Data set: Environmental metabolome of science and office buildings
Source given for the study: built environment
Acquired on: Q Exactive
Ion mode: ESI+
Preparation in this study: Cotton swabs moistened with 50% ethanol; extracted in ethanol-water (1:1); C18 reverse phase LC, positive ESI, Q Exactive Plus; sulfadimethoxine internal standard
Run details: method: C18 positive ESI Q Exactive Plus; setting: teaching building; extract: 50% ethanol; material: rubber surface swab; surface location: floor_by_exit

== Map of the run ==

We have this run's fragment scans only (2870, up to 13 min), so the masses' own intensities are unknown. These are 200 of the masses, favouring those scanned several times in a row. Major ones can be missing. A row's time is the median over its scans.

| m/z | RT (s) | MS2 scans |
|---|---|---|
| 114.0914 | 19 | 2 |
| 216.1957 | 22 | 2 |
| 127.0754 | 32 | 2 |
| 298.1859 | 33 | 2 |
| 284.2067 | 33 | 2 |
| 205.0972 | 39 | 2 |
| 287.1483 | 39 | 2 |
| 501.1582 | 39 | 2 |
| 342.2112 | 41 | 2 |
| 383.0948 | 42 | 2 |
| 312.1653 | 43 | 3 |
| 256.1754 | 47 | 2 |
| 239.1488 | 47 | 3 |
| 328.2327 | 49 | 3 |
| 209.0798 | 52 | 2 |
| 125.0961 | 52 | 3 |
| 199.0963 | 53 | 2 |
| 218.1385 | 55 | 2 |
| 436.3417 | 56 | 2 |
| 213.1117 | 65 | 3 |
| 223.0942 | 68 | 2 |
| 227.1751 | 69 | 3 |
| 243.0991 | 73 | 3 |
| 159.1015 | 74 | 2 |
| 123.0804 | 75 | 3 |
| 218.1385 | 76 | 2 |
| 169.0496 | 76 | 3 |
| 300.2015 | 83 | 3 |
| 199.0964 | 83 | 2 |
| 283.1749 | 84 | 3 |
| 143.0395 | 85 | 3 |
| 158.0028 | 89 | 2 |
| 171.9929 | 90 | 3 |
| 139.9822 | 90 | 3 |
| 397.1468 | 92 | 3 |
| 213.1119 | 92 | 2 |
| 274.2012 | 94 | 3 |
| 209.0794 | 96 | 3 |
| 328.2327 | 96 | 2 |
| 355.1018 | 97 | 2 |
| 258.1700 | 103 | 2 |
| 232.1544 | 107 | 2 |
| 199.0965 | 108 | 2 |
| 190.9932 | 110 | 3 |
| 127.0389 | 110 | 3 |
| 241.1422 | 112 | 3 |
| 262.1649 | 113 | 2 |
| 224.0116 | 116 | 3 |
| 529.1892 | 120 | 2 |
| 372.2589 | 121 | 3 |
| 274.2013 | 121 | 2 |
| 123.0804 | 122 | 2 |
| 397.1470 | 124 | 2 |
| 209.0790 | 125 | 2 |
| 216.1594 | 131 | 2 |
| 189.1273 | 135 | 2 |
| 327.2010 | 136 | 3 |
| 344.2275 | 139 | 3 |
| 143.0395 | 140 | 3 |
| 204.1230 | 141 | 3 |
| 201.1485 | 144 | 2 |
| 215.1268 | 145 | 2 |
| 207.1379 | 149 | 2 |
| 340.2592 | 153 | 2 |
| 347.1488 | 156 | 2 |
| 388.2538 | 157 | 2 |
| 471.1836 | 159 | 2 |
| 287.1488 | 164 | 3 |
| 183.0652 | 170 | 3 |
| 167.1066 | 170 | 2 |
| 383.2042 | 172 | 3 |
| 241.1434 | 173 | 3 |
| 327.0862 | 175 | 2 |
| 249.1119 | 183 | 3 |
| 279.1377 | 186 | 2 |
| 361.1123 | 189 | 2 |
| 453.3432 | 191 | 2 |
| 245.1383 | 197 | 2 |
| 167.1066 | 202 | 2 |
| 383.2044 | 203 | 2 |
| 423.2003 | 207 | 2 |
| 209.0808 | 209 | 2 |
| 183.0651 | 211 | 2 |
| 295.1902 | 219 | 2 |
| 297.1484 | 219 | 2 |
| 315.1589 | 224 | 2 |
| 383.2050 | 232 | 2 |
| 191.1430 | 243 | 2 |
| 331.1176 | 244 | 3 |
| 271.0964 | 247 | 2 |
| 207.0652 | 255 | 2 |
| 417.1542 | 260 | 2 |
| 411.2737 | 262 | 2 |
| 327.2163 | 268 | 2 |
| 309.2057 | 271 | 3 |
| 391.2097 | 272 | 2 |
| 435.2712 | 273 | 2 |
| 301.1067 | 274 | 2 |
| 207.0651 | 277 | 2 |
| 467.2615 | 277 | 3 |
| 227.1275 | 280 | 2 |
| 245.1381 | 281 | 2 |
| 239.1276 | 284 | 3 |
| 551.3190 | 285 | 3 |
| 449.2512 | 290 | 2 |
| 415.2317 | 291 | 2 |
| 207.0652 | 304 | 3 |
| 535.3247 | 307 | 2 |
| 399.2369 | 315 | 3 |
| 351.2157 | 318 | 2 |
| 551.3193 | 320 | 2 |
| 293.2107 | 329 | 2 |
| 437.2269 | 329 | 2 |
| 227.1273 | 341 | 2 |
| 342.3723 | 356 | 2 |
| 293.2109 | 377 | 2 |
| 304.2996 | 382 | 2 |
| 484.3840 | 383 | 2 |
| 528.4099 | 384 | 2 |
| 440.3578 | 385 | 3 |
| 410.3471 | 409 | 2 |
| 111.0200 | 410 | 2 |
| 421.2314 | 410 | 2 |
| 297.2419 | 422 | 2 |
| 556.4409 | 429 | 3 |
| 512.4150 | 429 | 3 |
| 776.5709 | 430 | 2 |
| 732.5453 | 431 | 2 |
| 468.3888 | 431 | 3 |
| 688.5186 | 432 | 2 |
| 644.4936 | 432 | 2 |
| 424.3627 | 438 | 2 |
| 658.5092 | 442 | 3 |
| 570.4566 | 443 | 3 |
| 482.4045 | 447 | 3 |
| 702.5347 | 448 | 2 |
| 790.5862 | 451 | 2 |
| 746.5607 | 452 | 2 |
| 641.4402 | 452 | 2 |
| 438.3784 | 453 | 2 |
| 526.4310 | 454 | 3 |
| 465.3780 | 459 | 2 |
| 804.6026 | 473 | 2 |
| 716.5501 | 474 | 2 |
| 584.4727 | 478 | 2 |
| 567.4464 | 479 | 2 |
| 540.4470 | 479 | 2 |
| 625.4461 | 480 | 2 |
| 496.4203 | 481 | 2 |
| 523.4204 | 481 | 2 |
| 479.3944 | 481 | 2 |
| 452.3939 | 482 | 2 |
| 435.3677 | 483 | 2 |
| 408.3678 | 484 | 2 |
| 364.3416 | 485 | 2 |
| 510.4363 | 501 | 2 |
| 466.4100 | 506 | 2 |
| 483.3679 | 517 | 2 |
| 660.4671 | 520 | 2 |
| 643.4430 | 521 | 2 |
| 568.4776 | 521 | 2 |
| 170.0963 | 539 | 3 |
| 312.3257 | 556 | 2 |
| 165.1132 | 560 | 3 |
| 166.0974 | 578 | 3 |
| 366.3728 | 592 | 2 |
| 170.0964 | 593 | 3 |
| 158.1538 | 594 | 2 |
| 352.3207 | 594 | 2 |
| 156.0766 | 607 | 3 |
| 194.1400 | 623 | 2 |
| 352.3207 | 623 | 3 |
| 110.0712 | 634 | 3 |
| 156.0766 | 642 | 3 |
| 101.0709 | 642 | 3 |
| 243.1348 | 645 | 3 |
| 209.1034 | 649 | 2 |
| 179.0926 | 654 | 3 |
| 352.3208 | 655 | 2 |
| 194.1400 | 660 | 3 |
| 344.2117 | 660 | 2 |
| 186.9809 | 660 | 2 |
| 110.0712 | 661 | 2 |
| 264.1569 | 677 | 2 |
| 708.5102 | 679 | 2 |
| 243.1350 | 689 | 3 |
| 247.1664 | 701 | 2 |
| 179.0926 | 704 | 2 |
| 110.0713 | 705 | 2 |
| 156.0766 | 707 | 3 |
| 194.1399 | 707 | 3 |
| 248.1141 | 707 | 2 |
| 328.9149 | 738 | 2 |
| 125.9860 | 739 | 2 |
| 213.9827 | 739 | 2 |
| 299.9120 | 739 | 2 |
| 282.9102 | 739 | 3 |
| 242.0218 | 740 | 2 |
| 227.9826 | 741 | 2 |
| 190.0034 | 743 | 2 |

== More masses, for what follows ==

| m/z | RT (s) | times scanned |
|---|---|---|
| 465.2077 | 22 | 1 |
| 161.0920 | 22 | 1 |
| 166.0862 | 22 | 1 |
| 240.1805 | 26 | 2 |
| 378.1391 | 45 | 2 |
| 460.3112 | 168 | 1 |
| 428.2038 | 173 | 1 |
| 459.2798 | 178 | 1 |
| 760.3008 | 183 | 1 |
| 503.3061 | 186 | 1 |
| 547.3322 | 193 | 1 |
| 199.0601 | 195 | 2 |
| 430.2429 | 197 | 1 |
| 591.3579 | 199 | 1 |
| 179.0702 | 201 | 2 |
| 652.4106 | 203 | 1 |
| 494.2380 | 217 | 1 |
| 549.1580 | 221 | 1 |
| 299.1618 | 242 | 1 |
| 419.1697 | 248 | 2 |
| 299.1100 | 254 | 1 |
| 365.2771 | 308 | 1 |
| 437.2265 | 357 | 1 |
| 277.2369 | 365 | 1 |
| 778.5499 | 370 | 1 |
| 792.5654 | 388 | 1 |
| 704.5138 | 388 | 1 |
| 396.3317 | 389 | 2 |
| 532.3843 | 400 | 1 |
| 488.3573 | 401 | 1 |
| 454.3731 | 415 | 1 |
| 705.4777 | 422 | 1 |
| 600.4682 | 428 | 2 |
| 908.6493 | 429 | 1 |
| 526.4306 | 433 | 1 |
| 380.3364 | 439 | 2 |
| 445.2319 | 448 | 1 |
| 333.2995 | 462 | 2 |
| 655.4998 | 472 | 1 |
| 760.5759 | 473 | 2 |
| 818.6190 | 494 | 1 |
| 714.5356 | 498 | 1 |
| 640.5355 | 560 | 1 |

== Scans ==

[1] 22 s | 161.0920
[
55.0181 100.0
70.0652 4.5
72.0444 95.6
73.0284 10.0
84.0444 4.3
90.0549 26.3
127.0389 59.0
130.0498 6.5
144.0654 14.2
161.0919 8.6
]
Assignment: Tentatively (3-amino-3-oxopropyl) prop-2-enoate, C=CC(=O)OCCC(N)=O or a related isomer (C6H9NO3, [M+NH4]+).
Fragment ions: 55.0181 C3H3O+; 70.0652 C4H8N+ loss of C2H5NO3; 72.0444 C3H6NO+ loss of C3H7NO2; 73.0284 C3H5O2+ loss of C3H8N2O; 84.0444 C4H6NO+ loss of C2H7NO2; 90.0549 C3H8NO2+ loss of C3H5NO; 130.0498 C5H8NO3+ loss of CH5N; 144.0654 C6H10NO3+ loss of NH3; 161.0919 C6H13N2O3+ precursor
Structure candidates for C6H9NO3 [M+NH4]+, most likely first: 30% (3-amino-3-oxopropyl) prop-2-enoate, C=CC(=O)OCCC(N)=O; 9% (1-amino-1-oxopropan-2-yl) prop-2-enoate, C=CC(=O)OC(C)C(N)=O; 61% none of these

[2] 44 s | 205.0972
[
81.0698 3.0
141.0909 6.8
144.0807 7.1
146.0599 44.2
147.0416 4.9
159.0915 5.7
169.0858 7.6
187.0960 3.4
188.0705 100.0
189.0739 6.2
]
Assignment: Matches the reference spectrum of Tryptophan. Formula C11H12N2O2, ion [M+H]+, structure c1[nH]c2ccccc2c1CC(N)C(=O)O. Ambiguous: O=C(O)CNCc1c[nH]c2ccccc12 fits too. Belongs to Indoles and derivatives.
Fragment ions: 144.0807 C10H10N+ loss of CH3NO2; 146.0599 C9H8NO+ loss of C2H5NO; 159.0915 C10H11N2+ loss of CH2O2; 188.0705 C11H10NO2+ loss of NH3

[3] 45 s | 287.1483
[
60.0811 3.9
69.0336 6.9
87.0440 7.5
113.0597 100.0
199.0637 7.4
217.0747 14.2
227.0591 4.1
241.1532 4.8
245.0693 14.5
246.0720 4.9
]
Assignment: [M+H]+ of C14H22O6; best candidate, uncertain: C=C(C)C(=O)OCCOCCOCCOC(=O)C(=C)C.
Fragment ions: 69.0336 C4H5O+; 87.0440 C4H7O2+; 113.0597 C6H9O2+
Structure candidates for C14H22O6 [M+H]+, most likely first: 52% C=C(C)C(=O)OCCOCCOCCOC(=O)C(=C)C; 3% CC=CC(=O)OCCOCCOCCOC(=O)C=CC; 45% none of these

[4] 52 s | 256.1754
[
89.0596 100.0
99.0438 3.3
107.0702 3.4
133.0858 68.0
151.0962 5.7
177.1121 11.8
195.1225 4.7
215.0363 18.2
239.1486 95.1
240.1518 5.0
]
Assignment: [M+NH4]+ of C10H22O6; best candidate, uncertain: pentaethylene glycol, OCCOCCOCCOCCOCCO.
Fragment ions: 89.0596 C4H9O2+; 133.0858 C6H13O3+; 151.0962 C6H15O4+; 177.1121 C8H17O4+; 195.1225 C8H19O5+ loss of C2H7NO; 239.1486 C10H23O6+ loss of NH3
Structure candidates for C10H22O6 [M+NH4]+, most likely first: 63% pentaethylene glycol, OCCOCCOCCOCCOCCO; 37% none of these

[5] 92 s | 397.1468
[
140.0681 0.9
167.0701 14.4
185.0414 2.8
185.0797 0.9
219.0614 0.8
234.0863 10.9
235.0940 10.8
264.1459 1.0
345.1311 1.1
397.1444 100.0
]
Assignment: Tentatively Dihydrosyringin, COc1cc(CCCO)cc(OC)c1OC1OC(CO)C(O)C(O)C1O or a related isomer (C17H26O9, [M+Na]+).
Fragment ions: 167.0701 C9H11O3+; 185.0414 C6H10NaO5+; 185.0797 C9H13O4+; 234.0863 C11H15NaO4+•; 235.0940 C11H16NaO4+; 397.1444 C17H26NaO9+ precursor
Structure candidates for C17H26O9 [M+Na]+, most likely first: 41% Dihydrosyringin, COc1cc(CCCO)cc(OC)c1OC1OC(CO)C(O)C(O)C1O; 59% none of these

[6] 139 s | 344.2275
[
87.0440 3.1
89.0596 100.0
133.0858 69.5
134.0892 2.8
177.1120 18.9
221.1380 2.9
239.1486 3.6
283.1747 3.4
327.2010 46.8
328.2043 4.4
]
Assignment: [M+NH4]+ of C14H30O8: heptaethylene glycol, OCCOCCOCCOCCOCCOCCOCCO. Likely class: Organooxygen compounds.
Fragment ions: 89.0596 C4H9O2+ (piece *CCOCCO); 133.0858 C6H13O3+ (piece *CCOCCOCCO); 177.1120 C8H17O4+ (piece *CCOCCOCCOCCO); 327.2010 C14H31O8+ loss of NH3
Structure candidates for C14H30O8 [M+NH4]+, most likely first: 96% heptaethylene glycol, OCCOCCOCCOCCOCCOCCOCCO; 4% none of these

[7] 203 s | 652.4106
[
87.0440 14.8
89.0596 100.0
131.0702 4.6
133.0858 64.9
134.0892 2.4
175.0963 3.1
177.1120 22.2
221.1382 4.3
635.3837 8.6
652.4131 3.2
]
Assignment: Formula C28H58O15, ion [M+NH4]+. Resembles HO-PEG14-OH (OCCOCCOCCOCCOCCOCCOCCOCCOCCOCCOCCOCCOCCOCCO) but not peak for peak; possibly an isomer.
Fragment ions: 87.0440 C4H7O2+; 89.0596 C4H9O2+; 131.0702 C6H11O3+; 133.0858 C6H13O3+; 175.0963 C8H15O4+; 177.1120 C8H17O4+; 221.1382 C10H21O5+; 652.4131 C28H62NO15+ precursor

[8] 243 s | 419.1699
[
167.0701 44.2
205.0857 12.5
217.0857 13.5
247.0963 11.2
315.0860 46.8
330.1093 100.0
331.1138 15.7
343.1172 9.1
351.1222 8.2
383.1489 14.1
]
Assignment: Likely syringaresinol, COc1cc(C2OCC3C(c4cc(OC)c(O)c(OC)c4)OCC23)cc(OC)c1O or a close isomer (C22H26O8, [M+H]+).
Fragment ions: 167.0701 C9H11O3+; 205.0857 C12H13O3+; 217.0857 C13H13O3+; 247.0963 C14H15O4+; 315.0860 C17H15O6+; 330.1093 C18H18O6+•; 343.1172 C19H19O6+ loss of C3H8O2; 351.1222 C21H19O5+; 383.1489 C22H23O6+ loss of 2 H2O
Structure candidates for C22H26O8 [M+H]+, most likely first: 34% syringaresinol, COc1cc(C2OCC3C(c4cc(OC)c(O)c(OC)c4)OCC23)cc(OC)c1O; 66% none of these

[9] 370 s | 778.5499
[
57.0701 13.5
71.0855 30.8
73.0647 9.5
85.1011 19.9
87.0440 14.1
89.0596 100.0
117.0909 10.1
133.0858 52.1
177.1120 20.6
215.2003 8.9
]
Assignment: Tentatively CCCCCCCCCOCCOCCOCCOCCOCCOCCOCCOCCOCCOCCOCCOCCOCCOCCO or a related isomer (C37H76O15, [M+NH4]+).
Fragment ions: 57.0701 C4H9+; 71.0855 C5H11+; 73.0647 C4H9O+; 85.1011 C6H13+; 87.0440 C4H7O2+; 89.0596 C4H9O2+; 117.0909 C6H13O2+; 133.0858 C6H13O3+; 177.1120 C8H17O4+; 215.2003 C13H27O2+
Structure candidates for C37H76O15 [M+NH4]+, most likely first: 38% CCCCCCCCCOCCOCCOCCOCCOCCOCCOCCOCCOCCOCCOCCOCCOCCOCCO; 62% none of these

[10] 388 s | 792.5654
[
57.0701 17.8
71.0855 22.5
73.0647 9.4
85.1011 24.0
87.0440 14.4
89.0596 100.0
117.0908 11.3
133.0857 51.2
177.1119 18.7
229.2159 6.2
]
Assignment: Likely CCCCCCCCCCOCCOCCOCCOCCOCCOCCOCCOCCOCCOCCOCCOCCOCCOCCO or a close isomer (C38H78O15, [M+NH4]+). Likely class: Organooxygen compounds.
Fragment ions: 57.0701 C4H9+; 71.0855 C5H11+; 73.0647 C4H9O+; 85.1011 C6H13+; 87.0440 C4H7O2+; 89.0596 C4H9O2+; 117.0908 C6H13O2+; 133.0857 C6H13O3+; 177.1119 C8H17O4+; 229.2159 C14H29O2+

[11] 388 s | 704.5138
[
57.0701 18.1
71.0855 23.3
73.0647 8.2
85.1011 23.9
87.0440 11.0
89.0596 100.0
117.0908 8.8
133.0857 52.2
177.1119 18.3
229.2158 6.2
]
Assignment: Tentatively CCCCCCCCCCOCCOCCOCCOCCOCCOCCOCCOCCOCCOCCOCCOCCO or a related isomer (C34H70O13, [M+NH4]+). Likely class: Organooxygen compounds.
Fragment ions: 57.0701 C4H9+; 71.0855 C5H11+; 73.0647 C4H9O+; 85.1011 C6H13+; 87.0440 C4H7O2+; 89.0596 C4H9O2+; 117.0908 C6H13O2+; 133.0857 C6H13O3+; 177.1119 C8H17O4+; 229.2158 C14H29O2+

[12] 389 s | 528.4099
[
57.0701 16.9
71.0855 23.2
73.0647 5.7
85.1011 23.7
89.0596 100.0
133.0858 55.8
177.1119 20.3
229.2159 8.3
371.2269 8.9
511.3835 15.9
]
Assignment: Likely CCCCCCCCCCOCCOCCOCCOCCOCCOCCOCCOCCO or a close isomer (C26H54O9, [M+NH4]+). Likely class: Organooxygen compounds.
Fragment ions: 57.0701 C4H9+; 71.0855 C5H11+; 73.0647 C4H9O+; 85.1011 C6H13+; 89.0596 C4H9O2+; 133.0858 C6H13O3+; 177.1119 C8H17O4+; 229.2159 C14H29O2+; 371.2269 C16H35O9+; 511.3835 C26H55O9+ loss of NH3

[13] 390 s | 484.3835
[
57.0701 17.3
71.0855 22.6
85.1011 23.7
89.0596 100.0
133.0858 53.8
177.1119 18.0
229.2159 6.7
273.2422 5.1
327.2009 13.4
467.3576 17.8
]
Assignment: Tentatively CCCCCCCCCCOCCOCCOCCOCCOCCOCCOCCO or a related isomer (C24H50O8, [M+NH4]+). Likely class: Organooxygen compounds.
Fragment ions: 57.0701 C4H9+; 71.0855 C5H11+; 85.1011 C6H13+; 89.0596 C4H9O2+; 133.0858 C6H13O3+; 177.1119 C8H17O4+; 229.2159 C14H29O2+; 327.2009 C14H31O8+; 467.3576 C24H51O8+ loss of NH3

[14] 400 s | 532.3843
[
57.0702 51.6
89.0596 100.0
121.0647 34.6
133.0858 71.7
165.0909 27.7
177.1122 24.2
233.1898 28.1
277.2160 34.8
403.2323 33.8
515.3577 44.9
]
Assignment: [M+NH4]+ of C28H50O8, probably CC(C)(C)CC(C)(C)c1ccc(OCCOCCOCCOCCOCCOCCOCCO)cc1. Likely class: Benzene and substituted derivatives.
Fragment ions: 57.0702 C4H9+ (piece *C(C)(C)C); 121.0647 C8H9O+; 165.0909 C10H13O2+; 233.1898 C16H25O+ (piece *CCOc1ccc(C(C)(C)CC(C)(C)C)cc1); 277.2160 C18H29O2+ (piece *CCOCCOc1ccc(C(C)(C)CC(C)(C)C)cc1); 403.2323 C20H35O8+ (piece *c1ccc(OCCOCCOCCOCCOCCOCCOCCO)cc1); 515.3577 C28H51O8+ loss of NH3
Structure candidates for C28H50O8 [M+NH4]+, most likely first: 75% CC(C)(C)CC(C)(C)c1ccc(OCCOCCOCCOCCOCCOCCOCCO)cc1; 25% none of these

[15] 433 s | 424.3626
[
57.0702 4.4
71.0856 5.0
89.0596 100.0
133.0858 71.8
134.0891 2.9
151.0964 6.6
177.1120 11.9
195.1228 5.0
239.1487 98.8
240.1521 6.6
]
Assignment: Likely Laureth-5, CCCCCCCCCCCCOCCOCCOCCOCCOCCO or a close isomer (C22H46O6, [M+NH4]+). Likely class: Organooxygen compounds.
Fragment ions: 57.0702 C4H9+; 71.0856 C5H11+; 151.0964 C6H15O4+; 195.1228 C8H19O5+; 239.1487 C10H23O6+
Structure candidates for C22H46O6 [M+NH4]+, most likely first: 49% Laureth-5, CCCCCCCCCCCCOCCOCCOCCOCCOCCO; 17% CCCCCCCCCCC(C)OCCOCCOCCOCCOCCO; 9% CCCCCCCCCC(CC)OCCOCCOCCOCCOCCO; 4% CCCCCCCC(CCCC)OCCOCCOCCOCCOCCO; 21% none of these

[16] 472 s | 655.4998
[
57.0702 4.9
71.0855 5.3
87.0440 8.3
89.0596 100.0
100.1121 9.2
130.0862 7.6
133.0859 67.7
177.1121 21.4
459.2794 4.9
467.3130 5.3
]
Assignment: Tentatively CCCCCCCCCCCCCCOCCOCCOCCOCCOCCOCCOCCOCCOCCOCCO or a related isomer (C34H70O11, [M+H]+). Likely class: Organooxygen compounds.
Fragment ions: 57.0702 C4H9+; 71.0855 C5H11+; 87.0440 C4H7O2+; 89.0596 C4H9O2+; 133.0859 C6H13O3+; 177.1121 C8H17O4+; 459.2794 C20H43O11+

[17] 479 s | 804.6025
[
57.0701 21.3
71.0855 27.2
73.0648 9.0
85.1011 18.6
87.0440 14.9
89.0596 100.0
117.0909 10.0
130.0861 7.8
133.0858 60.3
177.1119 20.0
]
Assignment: Tentatively CCCCCCCCCCCCCCOCCOCCOCCOCCOCCOCCOCCOCCOCCOCCOCCOCCOCCO or a related isomer (C40H82O14, [M+NH4]+). Likely class: Organooxygen compounds.
Fragment ions: 57.0701 C4H9+; 71.0855 C5H11+; 73.0648 C4H9O+; 85.1011 C6H13+; 87.0440 C4H7O2+; 89.0596 C4H9O2+; 117.0909 C6H13O2+; 133.0858 C6H13O3+; 177.1119 C8H17O4+

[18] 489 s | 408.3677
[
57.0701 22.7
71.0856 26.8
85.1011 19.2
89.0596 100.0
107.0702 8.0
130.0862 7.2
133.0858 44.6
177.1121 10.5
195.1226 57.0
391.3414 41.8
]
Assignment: Tentatively 2-[2-[2-(2-tetradecoxyethoxy)ethoxy]ethoxy]ethanol, CCCCCCCCCCCCCCOCCOCCOCCOCCO or a related isomer (C22H46O5, [M+NH4]+). Likely class: Organooxygen compounds.
Fragment ions: 57.0701 C4H9+; 71.0856 C5H11+; 85.1011 C6H13+; 107.0702 C4H11O3+; 195.1226 C8H19O5+; 391.3414 C22H47O5+ loss of NH3

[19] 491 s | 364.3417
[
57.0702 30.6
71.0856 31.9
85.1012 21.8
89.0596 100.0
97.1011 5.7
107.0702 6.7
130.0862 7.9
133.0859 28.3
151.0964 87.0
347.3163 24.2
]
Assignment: Tentatively 2-[2-(2-tetradecoxyethoxy)ethoxy]ethanol, CCCCCCCCCCCCCCOCCOCCOCCO or a related isomer (C20H42O4, [M+NH4]+). Likely class: Organooxygen compounds.
Fragment ions: 57.0702 C4H9+; 71.0856 C5H11+; 85.1012 C6H13+; 97.1011 C7H13+; 107.0702 C4H11O3+; 151.0964 C6H15O4+; 347.3163 C20H43O4+ loss of NH3

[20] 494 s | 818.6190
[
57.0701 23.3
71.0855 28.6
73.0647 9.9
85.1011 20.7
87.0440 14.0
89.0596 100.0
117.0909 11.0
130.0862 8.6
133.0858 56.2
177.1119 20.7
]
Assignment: Tentatively CCCCCCCCCCCCCCCOCCOCCOCCOCCOCCOCCOCCOCCOCCOCCOCCOCCOCCO or a related isomer (C41H84O14, [M+NH4]+). Likely class: Organooxygen compounds.
Fragment ions: 57.0701 C4H9+; 71.0855 C5H11+; 73.0647 C4H9O+; 85.1011 C6H13+; 87.0440 C4H7O2+; 89.0596 C4H9O2+; 117.0909 C6H13O2+; 133.0858 C6H13O3+; 177.1119 C8H17O4+

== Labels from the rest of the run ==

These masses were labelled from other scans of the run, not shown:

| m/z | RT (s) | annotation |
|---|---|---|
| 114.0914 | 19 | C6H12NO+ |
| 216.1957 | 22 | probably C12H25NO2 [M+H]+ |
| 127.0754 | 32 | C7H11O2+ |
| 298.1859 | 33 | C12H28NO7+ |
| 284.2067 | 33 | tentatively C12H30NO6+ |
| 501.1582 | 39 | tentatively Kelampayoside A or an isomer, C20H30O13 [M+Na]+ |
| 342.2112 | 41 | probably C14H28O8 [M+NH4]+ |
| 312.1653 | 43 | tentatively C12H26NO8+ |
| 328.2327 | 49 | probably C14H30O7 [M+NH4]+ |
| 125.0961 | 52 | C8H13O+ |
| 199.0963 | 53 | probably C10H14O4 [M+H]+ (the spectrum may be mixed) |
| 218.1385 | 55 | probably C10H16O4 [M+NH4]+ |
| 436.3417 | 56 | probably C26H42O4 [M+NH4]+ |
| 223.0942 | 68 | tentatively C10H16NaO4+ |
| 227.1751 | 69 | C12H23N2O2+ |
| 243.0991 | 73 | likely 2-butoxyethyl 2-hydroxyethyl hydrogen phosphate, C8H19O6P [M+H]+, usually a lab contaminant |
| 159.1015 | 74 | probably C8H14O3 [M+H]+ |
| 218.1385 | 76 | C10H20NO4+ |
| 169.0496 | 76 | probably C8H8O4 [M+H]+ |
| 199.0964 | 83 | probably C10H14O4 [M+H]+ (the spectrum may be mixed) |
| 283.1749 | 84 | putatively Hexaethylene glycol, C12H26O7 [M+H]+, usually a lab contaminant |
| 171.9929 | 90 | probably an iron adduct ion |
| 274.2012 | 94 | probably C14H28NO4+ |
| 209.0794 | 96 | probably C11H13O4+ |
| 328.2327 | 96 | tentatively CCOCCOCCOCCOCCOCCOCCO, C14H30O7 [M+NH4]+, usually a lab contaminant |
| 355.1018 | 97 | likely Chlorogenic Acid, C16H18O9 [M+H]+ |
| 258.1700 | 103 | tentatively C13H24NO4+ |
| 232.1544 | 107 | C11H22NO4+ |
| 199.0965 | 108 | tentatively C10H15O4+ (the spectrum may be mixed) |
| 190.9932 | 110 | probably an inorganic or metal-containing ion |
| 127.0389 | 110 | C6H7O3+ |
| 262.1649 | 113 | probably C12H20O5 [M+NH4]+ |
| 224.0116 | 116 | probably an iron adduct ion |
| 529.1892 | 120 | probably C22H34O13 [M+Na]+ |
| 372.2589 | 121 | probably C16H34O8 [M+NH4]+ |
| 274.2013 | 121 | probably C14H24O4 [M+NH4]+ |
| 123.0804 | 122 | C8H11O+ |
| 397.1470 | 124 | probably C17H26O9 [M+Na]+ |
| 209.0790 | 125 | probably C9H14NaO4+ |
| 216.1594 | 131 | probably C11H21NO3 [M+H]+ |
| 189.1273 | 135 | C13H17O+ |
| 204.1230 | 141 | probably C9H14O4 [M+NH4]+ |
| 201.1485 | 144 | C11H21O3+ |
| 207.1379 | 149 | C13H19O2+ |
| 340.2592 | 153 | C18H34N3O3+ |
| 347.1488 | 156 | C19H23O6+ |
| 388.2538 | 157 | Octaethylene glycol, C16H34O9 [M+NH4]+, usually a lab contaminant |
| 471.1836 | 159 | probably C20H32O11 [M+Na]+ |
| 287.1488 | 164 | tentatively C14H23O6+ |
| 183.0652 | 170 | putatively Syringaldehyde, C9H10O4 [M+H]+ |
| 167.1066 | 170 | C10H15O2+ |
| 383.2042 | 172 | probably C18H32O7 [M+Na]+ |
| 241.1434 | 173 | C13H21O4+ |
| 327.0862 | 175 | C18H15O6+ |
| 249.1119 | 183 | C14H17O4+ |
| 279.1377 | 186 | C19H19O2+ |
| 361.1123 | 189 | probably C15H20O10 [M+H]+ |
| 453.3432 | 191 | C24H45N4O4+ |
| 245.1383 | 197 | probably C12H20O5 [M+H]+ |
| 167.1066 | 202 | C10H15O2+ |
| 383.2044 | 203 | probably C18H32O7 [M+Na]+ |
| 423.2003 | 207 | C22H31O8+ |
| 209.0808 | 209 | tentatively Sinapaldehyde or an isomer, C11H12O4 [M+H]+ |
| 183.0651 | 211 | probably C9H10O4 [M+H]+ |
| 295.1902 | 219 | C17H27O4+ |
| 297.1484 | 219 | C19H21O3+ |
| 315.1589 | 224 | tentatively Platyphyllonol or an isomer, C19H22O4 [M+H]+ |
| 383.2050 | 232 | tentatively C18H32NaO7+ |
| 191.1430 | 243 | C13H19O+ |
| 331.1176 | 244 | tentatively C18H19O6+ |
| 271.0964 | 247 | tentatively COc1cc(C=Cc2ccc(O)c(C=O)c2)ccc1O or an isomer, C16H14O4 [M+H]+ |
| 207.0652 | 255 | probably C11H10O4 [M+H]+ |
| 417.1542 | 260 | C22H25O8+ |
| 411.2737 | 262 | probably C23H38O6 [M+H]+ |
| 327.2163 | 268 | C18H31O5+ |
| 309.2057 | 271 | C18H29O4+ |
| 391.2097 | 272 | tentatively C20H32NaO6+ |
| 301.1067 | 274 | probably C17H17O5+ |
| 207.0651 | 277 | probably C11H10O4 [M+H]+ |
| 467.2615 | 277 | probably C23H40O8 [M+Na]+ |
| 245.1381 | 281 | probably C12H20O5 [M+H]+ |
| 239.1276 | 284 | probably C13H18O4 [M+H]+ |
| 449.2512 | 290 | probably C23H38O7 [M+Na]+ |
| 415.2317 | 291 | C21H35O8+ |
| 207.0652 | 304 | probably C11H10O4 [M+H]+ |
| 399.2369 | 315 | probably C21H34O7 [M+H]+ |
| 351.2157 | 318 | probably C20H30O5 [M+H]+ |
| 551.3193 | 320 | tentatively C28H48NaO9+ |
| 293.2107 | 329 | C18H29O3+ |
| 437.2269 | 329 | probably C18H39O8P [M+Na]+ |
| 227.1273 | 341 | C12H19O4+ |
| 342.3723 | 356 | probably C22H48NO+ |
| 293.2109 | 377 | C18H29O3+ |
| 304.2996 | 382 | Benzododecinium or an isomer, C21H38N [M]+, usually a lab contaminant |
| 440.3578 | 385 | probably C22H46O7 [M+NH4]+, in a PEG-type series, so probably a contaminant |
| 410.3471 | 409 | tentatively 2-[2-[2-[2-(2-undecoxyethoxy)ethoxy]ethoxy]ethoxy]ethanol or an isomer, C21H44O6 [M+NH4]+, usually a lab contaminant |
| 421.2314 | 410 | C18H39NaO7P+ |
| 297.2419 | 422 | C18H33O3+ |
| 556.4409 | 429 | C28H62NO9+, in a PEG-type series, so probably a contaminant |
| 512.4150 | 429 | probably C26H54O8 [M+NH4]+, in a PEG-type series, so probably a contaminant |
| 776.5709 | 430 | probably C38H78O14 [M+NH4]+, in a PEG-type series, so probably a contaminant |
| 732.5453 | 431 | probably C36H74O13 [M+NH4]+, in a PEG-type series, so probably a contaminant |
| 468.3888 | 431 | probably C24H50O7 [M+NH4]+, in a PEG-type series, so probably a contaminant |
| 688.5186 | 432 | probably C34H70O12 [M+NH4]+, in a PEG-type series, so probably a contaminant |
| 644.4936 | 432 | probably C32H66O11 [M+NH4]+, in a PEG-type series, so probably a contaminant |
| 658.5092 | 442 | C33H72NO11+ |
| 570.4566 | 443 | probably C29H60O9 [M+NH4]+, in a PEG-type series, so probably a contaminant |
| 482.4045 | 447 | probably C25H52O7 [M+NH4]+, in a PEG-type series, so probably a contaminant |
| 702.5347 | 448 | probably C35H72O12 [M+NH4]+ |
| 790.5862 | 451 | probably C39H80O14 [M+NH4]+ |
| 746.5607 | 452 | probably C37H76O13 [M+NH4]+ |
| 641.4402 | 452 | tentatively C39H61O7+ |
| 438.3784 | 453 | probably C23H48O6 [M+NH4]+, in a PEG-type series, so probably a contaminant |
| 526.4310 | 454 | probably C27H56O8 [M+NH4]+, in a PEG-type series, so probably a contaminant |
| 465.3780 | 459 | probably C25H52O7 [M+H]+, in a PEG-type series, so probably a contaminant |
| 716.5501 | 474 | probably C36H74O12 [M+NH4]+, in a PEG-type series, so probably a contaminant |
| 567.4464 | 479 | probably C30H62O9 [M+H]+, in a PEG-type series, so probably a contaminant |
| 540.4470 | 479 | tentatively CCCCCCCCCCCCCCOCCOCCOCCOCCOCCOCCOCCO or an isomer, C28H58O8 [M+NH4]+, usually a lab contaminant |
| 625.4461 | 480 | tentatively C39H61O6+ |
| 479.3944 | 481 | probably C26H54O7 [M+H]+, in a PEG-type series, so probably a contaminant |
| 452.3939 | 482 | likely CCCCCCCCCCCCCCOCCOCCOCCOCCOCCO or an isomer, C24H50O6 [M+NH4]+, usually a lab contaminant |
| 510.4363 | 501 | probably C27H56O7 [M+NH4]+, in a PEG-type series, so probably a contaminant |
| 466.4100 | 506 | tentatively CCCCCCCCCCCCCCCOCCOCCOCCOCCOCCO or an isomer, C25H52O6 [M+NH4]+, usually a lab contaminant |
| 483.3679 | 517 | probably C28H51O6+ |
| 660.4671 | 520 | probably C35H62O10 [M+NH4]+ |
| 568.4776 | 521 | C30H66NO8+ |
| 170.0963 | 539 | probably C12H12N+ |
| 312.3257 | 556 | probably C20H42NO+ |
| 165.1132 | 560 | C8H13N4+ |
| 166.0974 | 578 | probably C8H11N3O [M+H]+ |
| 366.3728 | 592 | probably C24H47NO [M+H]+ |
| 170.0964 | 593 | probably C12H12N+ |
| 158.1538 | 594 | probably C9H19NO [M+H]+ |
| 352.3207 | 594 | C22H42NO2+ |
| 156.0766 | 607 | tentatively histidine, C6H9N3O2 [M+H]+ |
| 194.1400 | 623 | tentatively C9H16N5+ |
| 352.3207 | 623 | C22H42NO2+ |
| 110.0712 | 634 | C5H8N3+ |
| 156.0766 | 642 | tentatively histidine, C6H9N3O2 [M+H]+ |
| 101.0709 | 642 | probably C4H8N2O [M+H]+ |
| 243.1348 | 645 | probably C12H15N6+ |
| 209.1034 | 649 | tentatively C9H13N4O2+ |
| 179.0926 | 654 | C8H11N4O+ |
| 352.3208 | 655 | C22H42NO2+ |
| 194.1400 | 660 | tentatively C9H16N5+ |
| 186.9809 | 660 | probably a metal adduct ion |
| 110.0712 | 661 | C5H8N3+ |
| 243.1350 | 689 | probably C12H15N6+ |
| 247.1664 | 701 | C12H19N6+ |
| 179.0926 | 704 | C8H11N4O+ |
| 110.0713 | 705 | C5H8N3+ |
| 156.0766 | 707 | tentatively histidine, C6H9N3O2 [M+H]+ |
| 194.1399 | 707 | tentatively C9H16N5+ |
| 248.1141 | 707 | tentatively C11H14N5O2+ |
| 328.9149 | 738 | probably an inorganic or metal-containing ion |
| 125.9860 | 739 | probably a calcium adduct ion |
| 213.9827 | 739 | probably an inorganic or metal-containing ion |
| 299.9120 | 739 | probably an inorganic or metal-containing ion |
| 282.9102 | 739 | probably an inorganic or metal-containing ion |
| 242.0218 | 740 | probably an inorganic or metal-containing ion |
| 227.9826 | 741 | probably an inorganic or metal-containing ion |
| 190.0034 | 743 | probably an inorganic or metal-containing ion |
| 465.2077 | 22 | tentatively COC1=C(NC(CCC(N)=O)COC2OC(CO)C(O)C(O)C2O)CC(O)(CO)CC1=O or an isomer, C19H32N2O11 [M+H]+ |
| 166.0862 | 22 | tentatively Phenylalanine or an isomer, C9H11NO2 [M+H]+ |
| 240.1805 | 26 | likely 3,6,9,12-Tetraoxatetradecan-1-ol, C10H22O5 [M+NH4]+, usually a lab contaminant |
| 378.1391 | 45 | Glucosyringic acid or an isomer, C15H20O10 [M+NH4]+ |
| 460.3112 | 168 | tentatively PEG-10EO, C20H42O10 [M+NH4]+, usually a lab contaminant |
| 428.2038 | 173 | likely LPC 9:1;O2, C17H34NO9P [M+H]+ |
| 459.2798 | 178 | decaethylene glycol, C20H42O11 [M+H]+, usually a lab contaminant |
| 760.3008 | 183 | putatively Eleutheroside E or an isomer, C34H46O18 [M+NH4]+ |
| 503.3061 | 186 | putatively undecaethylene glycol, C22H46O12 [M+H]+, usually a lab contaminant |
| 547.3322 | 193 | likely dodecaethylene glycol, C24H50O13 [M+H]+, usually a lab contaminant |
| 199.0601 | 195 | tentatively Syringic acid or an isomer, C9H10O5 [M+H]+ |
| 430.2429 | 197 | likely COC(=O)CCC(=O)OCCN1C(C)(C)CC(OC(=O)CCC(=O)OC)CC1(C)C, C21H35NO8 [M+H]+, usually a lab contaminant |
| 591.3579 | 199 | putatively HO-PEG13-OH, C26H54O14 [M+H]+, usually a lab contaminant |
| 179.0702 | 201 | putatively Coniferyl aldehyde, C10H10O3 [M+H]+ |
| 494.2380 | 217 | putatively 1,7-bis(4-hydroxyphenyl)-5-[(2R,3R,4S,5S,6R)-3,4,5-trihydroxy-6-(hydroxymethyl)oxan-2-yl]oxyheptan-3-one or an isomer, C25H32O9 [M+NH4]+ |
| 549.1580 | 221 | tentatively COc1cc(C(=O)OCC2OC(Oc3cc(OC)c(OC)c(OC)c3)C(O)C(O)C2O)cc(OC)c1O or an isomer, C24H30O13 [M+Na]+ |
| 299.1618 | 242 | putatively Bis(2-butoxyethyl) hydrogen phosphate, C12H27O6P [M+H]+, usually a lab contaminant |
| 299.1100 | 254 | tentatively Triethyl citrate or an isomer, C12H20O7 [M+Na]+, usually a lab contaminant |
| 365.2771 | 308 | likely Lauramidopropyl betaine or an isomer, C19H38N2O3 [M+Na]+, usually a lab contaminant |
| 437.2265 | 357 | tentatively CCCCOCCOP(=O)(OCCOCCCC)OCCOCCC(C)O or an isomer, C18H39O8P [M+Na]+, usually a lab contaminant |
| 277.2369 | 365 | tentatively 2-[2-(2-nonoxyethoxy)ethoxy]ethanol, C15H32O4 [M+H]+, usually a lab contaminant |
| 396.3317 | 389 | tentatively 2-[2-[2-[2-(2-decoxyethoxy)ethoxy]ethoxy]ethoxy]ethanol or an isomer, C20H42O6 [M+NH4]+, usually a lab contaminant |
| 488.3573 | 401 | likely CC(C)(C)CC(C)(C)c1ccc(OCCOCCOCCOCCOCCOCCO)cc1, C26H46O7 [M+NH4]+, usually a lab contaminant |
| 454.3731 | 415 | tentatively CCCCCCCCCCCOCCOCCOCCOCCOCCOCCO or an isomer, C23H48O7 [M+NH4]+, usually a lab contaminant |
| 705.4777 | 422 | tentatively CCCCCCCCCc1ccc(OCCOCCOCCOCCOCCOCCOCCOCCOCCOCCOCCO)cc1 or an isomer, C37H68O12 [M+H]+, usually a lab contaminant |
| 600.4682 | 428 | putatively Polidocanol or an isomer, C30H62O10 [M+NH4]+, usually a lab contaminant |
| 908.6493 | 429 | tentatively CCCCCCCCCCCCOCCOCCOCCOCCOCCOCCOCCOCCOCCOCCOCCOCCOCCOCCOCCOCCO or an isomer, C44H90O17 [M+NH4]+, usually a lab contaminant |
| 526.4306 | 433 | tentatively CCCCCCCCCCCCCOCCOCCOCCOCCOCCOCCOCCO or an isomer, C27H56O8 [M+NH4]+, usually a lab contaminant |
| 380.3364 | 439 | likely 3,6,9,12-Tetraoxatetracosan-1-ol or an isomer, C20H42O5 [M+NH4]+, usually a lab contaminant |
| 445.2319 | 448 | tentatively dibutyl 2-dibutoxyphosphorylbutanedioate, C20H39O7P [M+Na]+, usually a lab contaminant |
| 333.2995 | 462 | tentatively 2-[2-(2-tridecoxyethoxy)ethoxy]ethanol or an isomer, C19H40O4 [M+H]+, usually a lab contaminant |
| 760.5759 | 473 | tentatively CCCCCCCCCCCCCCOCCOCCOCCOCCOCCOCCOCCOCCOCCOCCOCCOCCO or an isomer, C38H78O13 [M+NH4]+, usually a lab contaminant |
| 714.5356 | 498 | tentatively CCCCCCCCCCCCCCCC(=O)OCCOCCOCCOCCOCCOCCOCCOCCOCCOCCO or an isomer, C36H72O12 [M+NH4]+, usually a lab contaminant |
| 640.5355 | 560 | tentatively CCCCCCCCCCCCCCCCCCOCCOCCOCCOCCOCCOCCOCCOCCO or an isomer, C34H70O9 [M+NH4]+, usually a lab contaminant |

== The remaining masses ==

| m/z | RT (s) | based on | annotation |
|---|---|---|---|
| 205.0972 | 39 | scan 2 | putatively Tryptophan or an isomer, C11H12N2O2 [M+H]+ |
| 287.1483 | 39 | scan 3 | tentatively C=C(C)C(=O)OCCOCCOCCOC(=O)C(=C)C, C14H22O6 [M+H]+, usually a lab contaminant |
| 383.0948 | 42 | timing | probably [M+Na]+ of the molecule that gives 378.1391 (Glucosyringic acid or an isomer) |
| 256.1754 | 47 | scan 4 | tentatively pentaethylene glycol, C10H22O6 [M+NH4]+, usually a lab contaminant |
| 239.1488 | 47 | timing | probably [M+H]+ of the molecule that gives 256.1754 (tentatively pentaethylene glycol), usually a lab contaminant |
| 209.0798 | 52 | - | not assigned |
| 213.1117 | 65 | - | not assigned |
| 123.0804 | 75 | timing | probably [M+H-2H2O]+ of the molecule that gives 159.1015 (C8H14O3) |
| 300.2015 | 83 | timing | probably [M+NH4]+ of the molecule that gives 283.1749 (putatively Hexaethylene glycol), usually a lab contaminant |
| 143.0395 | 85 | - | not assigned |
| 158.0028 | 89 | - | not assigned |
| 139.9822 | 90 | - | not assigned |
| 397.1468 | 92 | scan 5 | tentatively Dihydrosyringin or an isomer, C17H26O9 [M+Na]+ |
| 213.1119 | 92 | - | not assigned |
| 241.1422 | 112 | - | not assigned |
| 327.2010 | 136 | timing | probably [M+H]+ of the molecule that gives 344.2275 (heptaethylene glycol), usually a lab contaminant |
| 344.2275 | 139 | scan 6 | heptaethylene glycol, C14H30O8 [M+NH4]+, usually a lab contaminant |
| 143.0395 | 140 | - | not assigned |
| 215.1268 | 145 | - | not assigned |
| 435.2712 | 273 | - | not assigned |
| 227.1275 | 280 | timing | probably [M+H-H2O]+ of the molecule that gives 245.1381 (C12H20O5) |
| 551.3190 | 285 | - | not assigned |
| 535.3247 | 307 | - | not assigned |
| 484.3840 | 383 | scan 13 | tentatively CCCCCCCCCCOCCOCCOCCOCCOCCOCCOCCO or an isomer, C24H50O8 [M+NH4]+, usually a lab contaminant |
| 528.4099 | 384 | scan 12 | likely CCCCCCCCCCOCCOCCOCCOCCOCCOCCOCCOCCO or an isomer, C26H54O9 [M+NH4]+, usually a lab contaminant |
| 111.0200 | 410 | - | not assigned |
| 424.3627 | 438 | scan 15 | likely Laureth-5 or an isomer, C22H46O6 [M+NH4]+, usually a lab contaminant |
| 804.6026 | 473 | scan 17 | tentatively CCCCCCCCCCCCCCOCCOCCOCCOCCOCCOCCOCCOCCOCCOCCOCCOCCOCCO or an isomer, C40H82O14 [M+NH4]+, usually a lab contaminant |
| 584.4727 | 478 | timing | probably [M+NH4]+ of the molecule that gives 567.4464 (C30H62O9), in a PEG-type series, so probably a contaminant |
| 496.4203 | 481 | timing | probably [M+NH4]+ of the molecule that gives 479.3944 (C26H54O7), in a PEG-type series, so probably a contaminant |
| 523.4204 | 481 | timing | probably [M+H]+ of the molecule that gives 540.4470 (tentatively CCCCCCCCCCCCCCOCCOCCOCCOCCOCCOCCOCCO or an isomer), usually a lab contaminant |
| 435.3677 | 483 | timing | probably [M+H]+ of the molecule that gives 452.3939 (likely CCCCCCCCCCCCCCOCCOCCOCCOCCOCCO or an isomer), usually a lab contaminant |
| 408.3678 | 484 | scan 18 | tentatively 2-[2-[2-(2-tetradecoxyethoxy)ethoxy]ethoxy]ethanol or an isomer, C22H46O5 [M+NH4]+, usually a lab contaminant |
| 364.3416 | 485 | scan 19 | tentatively 2-[2-(2-tetradecoxyethoxy)ethoxy]ethanol or an isomer, C20H42O4 [M+NH4]+, usually a lab contaminant |
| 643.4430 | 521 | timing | probably [M+H]+ of the molecule that gives 660.4671 (C35H62O10) |
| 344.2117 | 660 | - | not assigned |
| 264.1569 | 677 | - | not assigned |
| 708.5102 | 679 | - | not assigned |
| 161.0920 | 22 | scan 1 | tentatively (3-amino-3-oxopropyl) prop-2-enoate or an isomer, C6H9NO3 [M+NH4]+ |
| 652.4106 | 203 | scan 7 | tentatively HO-PEG14-OH or an isomer, C28H58O15 [M+NH4]+, usually a lab contaminant |
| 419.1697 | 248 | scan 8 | likely syringaresinol or an isomer, C22H26O8 [M+H]+ |
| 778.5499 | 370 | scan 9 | tentatively CCCCCCCCCOCCOCCOCCOCCOCCOCCOCCOCCOCCOCCOCCOCCOCCOCCO or an isomer, C37H76O15 [M+NH4]+, usually a lab contaminant |
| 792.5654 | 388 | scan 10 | likely CCCCCCCCCCOCCOCCOCCOCCOCCOCCOCCOCCOCCOCCOCCOCCOCCOCCO or an isomer, C38H78O15 [M+NH4]+, usually a lab contaminant |
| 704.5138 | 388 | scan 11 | tentatively CCCCCCCCCCOCCOCCOCCOCCOCCOCCOCCOCCOCCOCCOCCOCCO or an isomer, C34H70O13 [M+NH4]+, usually a lab contaminant |
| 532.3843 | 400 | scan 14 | likely CC(C)(C)CC(C)(C)c1ccc(OCCOCCOCCOCCOCCOCCOCCO)cc1, C28H50O8 [M+NH4]+, usually a lab contaminant |
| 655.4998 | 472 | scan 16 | tentatively CCCCCCCCCCCCCCOCCOCCOCCOCCOCCOCCOCCOCCOCCOCCO or an isomer, C34H70O11 [M+H]+, usually a lab contaminant |
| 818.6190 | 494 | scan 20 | tentatively CCCCCCCCCCCCCCCOCCOCCOCCOCCOCCOCCOCCOCCOCCOCCOCCOCCOCCO or an isomer, C41H84O14 [M+NH4]+, usually a lab contaminant |

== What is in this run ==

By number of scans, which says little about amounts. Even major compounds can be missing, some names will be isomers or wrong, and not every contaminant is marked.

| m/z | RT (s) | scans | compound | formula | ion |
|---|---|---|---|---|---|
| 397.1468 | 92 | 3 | tentatively Dihydrosyringin or an isomer | C17H26O9 | [M+Na]+ |
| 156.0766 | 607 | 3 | tentatively histidine | C6H9N3O2 | [M+H]+ |
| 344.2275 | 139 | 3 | heptaethylene glycol, usually a lab contaminant | C14H30O8 | [M+NH4]+ |
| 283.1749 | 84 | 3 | putatively Hexaethylene glycol, usually a lab contaminant | C12H26O7 | [M+H]+ |
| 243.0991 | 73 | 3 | likely 2-butoxyethyl 2-hydroxyethyl hydrogen phosphate, usually a lab contaminant | C8H19O6P | [M+H]+ |
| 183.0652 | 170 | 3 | putatively Syringaldehyde | C9H10O4 | [M+H]+ |
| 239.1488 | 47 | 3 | tentatively pentaethylene glycol, usually a lab contaminant | C10H22O6 | probably [M+H]+ |
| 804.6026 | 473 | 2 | tentatively CCCCCCCCCCCCCCOCCOCCOCCOCCOCCOCCOCCOCCOCCOCCOCCOCCOCCO or an isomer, usually a lab contaminant | C40H82O14 | [M+NH4]+ |
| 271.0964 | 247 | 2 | tentatively COc1cc(C=Cc2ccc(O)c(C=O)c2)ccc1O or an isomer | C16H14O4 | [M+H]+ |
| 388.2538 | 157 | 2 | Octaethylene glycol, usually a lab contaminant | C16H34O9 | [M+NH4]+ |
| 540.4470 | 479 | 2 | tentatively CCCCCCCCCCCCCCOCCOCCOCCOCCOCCOCCOCCO or an isomer, usually a lab contaminant | C28H58O8 | [M+NH4]+ |
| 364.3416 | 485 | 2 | tentatively 2-[2-(2-tetradecoxyethoxy)ethoxy]ethanol or an isomer, usually a lab contaminant | C20H42O4 | [M+NH4]+ |
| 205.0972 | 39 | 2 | putatively Tryptophan or an isomer | C11H12N2O2 | [M+H]+ |
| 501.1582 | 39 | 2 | tentatively Kelampayoside A or an isomer | C20H30O13 | [M+Na]+ |
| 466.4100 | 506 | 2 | tentatively CCCCCCCCCCCCCCCOCCOCCOCCOCCOCCO or an isomer, usually a lab contaminant | C25H52O6 | [M+NH4]+ |
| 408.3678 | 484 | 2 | tentatively 2-[2-[2-(2-tetradecoxyethoxy)ethoxy]ethoxy]ethanol or an isomer, usually a lab contaminant | C22H46O5 | [M+NH4]+ |
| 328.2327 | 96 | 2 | tentatively CCOCCOCCOCCOCCOCCOCCO, usually a lab contaminant | C14H30O7 | [M+NH4]+ |
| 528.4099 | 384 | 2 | likely CCCCCCCCCCOCCOCCOCCOCCOCCOCCOCCOCCO or an isomer, usually a lab contaminant | C26H54O9 | [M+NH4]+ |
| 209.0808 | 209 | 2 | tentatively Sinapaldehyde or an isomer | C11H12O4 | [M+H]+ |
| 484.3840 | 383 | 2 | tentatively CCCCCCCCCCOCCOCCOCCOCCOCCOCCOCCO or an isomer, usually a lab contaminant | C24H50O8 | [M+NH4]+ |
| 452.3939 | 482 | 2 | likely CCCCCCCCCCCCCCOCCOCCOCCOCCOCCO or an isomer, usually a lab contaminant | C24H50O6 | [M+NH4]+ |
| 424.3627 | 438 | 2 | likely Laureth-5 or an isomer, usually a lab contaminant | C22H46O6 | [M+NH4]+ |
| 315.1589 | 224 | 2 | tentatively Platyphyllonol or an isomer | C19H22O4 | [M+H]+ |
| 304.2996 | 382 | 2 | Benzododecinium or an isomer, usually a lab contaminant | C21H38N | [M]+ |
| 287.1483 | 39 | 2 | tentatively C=C(C)C(=O)OCCOCCOCCOC(=O)C(=C)C, usually a lab contaminant | C14H22O6 | [M+H]+ |
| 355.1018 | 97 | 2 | likely Chlorogenic Acid | C16H18O9 | [M+H]+ |
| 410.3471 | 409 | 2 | tentatively 2-[2-[2-[2-(2-undecoxyethoxy)ethoxy]ethoxy]ethoxy]ethanol or an isomer, usually a lab contaminant | C21H44O6 | [M+NH4]+ |
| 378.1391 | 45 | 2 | Glucosyringic acid or an isomer | C15H20O10 | [M+NH4]+ |
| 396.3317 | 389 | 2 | tentatively 2-[2-[2-[2-(2-decoxyethoxy)ethoxy]ethoxy]ethoxy]ethanol or an isomer, usually a lab contaminant | C20H42O6 | [M+NH4]+ |
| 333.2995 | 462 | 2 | tentatively 2-[2-(2-tridecoxyethoxy)ethoxy]ethanol or an isomer, usually a lab contaminant | C19H40O4 | [M+H]+ |
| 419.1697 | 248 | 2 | likely syringaresinol or an isomer | C22H26O8 | [M+H]+ |
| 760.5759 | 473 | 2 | tentatively CCCCCCCCCCCCCCOCCOCCOCCOCCOCCOCCOCCOCCOCCOCCOCCOCCO or an isomer, usually a lab contaminant | C38H78O13 | [M+NH4]+ |
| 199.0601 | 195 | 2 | tentatively Syringic acid or an isomer | C9H10O5 | [M+H]+ |
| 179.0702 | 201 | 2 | putatively Coniferyl aldehyde | C10H10O3 | [M+H]+ |
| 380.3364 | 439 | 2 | likely 3,6,9,12-Tetraoxatetracosan-1-ol or an isomer, usually a lab contaminant | C20H42O5 | [M+NH4]+ |
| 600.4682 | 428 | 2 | putatively Polidocanol or an isomer, usually a lab contaminant | C30H62O10 | [M+NH4]+ |
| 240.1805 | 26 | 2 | likely 3,6,9,12-Tetraoxatetradecan-1-ol, usually a lab contaminant | C10H22O5 | [M+NH4]+ |
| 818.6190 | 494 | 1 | tentatively CCCCCCCCCCCCCCCOCCOCCOCCOCCOCCOCCOCCOCCOCCOCCOCCOCCOCCO or an isomer, usually a lab contaminant | C41H84O14 | [M+NH4]+ |
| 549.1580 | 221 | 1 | tentatively COc1cc(C(=O)OCC2OC(Oc3cc(OC)c(OC)c(OC)c3)C(O)C(O)C2O)cc(OC)c1O or an isomer | C24H30O13 | [M+Na]+ |
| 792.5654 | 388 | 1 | likely CCCCCCCCCCOCCOCCOCCOCCOCCOCCOCCOCCOCCOCCOCCOCCOCCOCCO or an isomer, usually a lab contaminant | C38H78O15 | [M+NH4]+ |
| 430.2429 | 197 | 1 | likely COC(=O)CCC(=O)OCCN1C(C)(C)CC(OC(=O)CCC(=O)OC)CC1(C)C, usually a lab contaminant | C21H35NO8 | [M+H]+ |
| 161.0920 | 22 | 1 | tentatively (3-amino-3-oxopropyl) prop-2-enoate or an isomer | C6H9NO3 | [M+NH4]+ |
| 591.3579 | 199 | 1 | putatively HO-PEG13-OH, usually a lab contaminant | C26H54O14 | [M+H]+ |
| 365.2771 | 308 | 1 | likely Lauramidopropyl betaine or an isomer, usually a lab contaminant | C19H38N2O3 | [M+Na]+ |
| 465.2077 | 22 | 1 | tentatively COC1=C(NC(CCC(N)=O)COC2OC(CO)C(O)C(O)C2O)CC(O)(CO)CC1=O or an isomer | C19H32N2O11 | [M+H]+ |
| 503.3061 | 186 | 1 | putatively undecaethylene glycol, usually a lab contaminant | C22H46O12 | [M+H]+ |
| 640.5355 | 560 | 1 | tentatively CCCCCCCCCCCCCCCCCCOCCOCCOCCOCCOCCOCCOCCOCCO or an isomer, usually a lab contaminant | C34H70O9 | [M+NH4]+ |
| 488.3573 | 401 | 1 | likely CC(C)(C)CC(C)(C)c1ccc(OCCOCCOCCOCCOCCOCCO)cc1, usually a lab contaminant | C26H46O7 | [M+NH4]+ |
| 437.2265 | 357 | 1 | tentatively CCCCOCCOP(=O)(OCCOCCCC)OCCOCCC(C)O or an isomer, usually a lab contaminant | C18H39O8P | [M+Na]+ |
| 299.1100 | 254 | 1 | tentatively Triethyl citrate or an isomer, usually a lab contaminant | C12H20O7 | [M+Na]+ |
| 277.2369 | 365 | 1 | tentatively 2-[2-(2-nonoxyethoxy)ethoxy]ethanol, usually a lab contaminant | C15H32O4 | [M+H]+ |
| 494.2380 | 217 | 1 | putatively 1,7-bis(4-hydroxyphenyl)-5-[(2R,3R,4S,5S,6R)-3,4,5-trihydroxy-6-(hydroxymethyl)oxan-2-yl]oxyheptan-3-one or an isomer | C25H32O9 | [M+NH4]+ |
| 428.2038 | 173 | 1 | likely LPC 9:1;O2 | C17H34NO9P | [M+H]+ |
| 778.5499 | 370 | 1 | tentatively CCCCCCCCCOCCOCCOCCOCCOCCOCCOCCOCCOCCOCCOCCOCCOCCOCCO or an isomer, usually a lab contaminant | C37H76O15 | [M+NH4]+ |
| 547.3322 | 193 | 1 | likely dodecaethylene glycol, usually a lab contaminant | C24H50O13 | [M+H]+ |
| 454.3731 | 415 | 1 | tentatively CCCCCCCCCCCOCCOCCOCCOCCOCCOCCO or an isomer, usually a lab contaminant | C23H48O7 | [M+NH4]+ |
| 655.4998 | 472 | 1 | tentatively CCCCCCCCCCCCCCOCCOCCOCCOCCOCCOCCOCCOCCOCCOCCO or an isomer, usually a lab contaminant | C34H70O11 | [M+H]+ |
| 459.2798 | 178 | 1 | decaethylene glycol, usually a lab contaminant | C20H42O11 | [M+H]+ |
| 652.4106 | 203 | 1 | tentatively HO-PEG14-OH or an isomer, usually a lab contaminant | C28H58O15 | [M+NH4]+ |
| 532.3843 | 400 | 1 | likely CC(C)(C)CC(C)(C)c1ccc(OCCOCCOCCOCCOCCOCCOCCO)cc1, usually a lab contaminant | C28H50O8 | [M+NH4]+ |
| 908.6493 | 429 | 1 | tentatively CCCCCCCCCCCCOCCOCCOCCOCCOCCOCCOCCOCCOCCOCCOCCOCCOCCOCCOCCOCCO or an isomer, usually a lab contaminant | C44H90O17 | [M+NH4]+ |
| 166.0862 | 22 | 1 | tentatively Phenylalanine or an isomer | C9H11NO2 | [M+H]+ |
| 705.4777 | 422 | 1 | tentatively CCCCCCCCCc1ccc(OCCOCCOCCOCCOCCOCCOCCOCCOCCOCCOCCO)cc1 or an isomer, usually a lab contaminant | C37H68O12 | [M+H]+ |
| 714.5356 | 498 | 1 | tentatively CCCCCCCCCCCCCCCC(=O)OCCOCCOCCOCCOCCOCCOCCOCCOCCOCCO or an isomer, usually a lab contaminant | C36H72O12 | [M+NH4]+ |
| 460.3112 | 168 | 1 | tentatively PEG-10EO, usually a lab contaminant | C20H42O10 | [M+NH4]+ |
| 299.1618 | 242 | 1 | putatively Bis(2-butoxyethyl) hydrogen phosphate, usually a lab contaminant | C12H27O6P | [M+H]+ |
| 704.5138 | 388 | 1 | tentatively CCCCCCCCCCOCCOCCOCCOCCOCCOCCOCCOCCOCCOCCOCCOCCO or an isomer, usually a lab contaminant | C34H70O13 | [M+NH4]+ |
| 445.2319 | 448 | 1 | tentatively dibutyl 2-dibutoxyphosphorylbutanedioate, usually a lab contaminant | C20H39O7P | [M+Na]+ |
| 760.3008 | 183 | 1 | putatively Eleutheroside E or an isomer | C34H46O18 | [M+NH4]+ |
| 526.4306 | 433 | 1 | tentatively CCCCCCCCCCCCCOCCOCCOCCOCCOCCOCCOCCO or an isomer, usually a lab contaminant | C27H56O8 | [M+NH4]+ |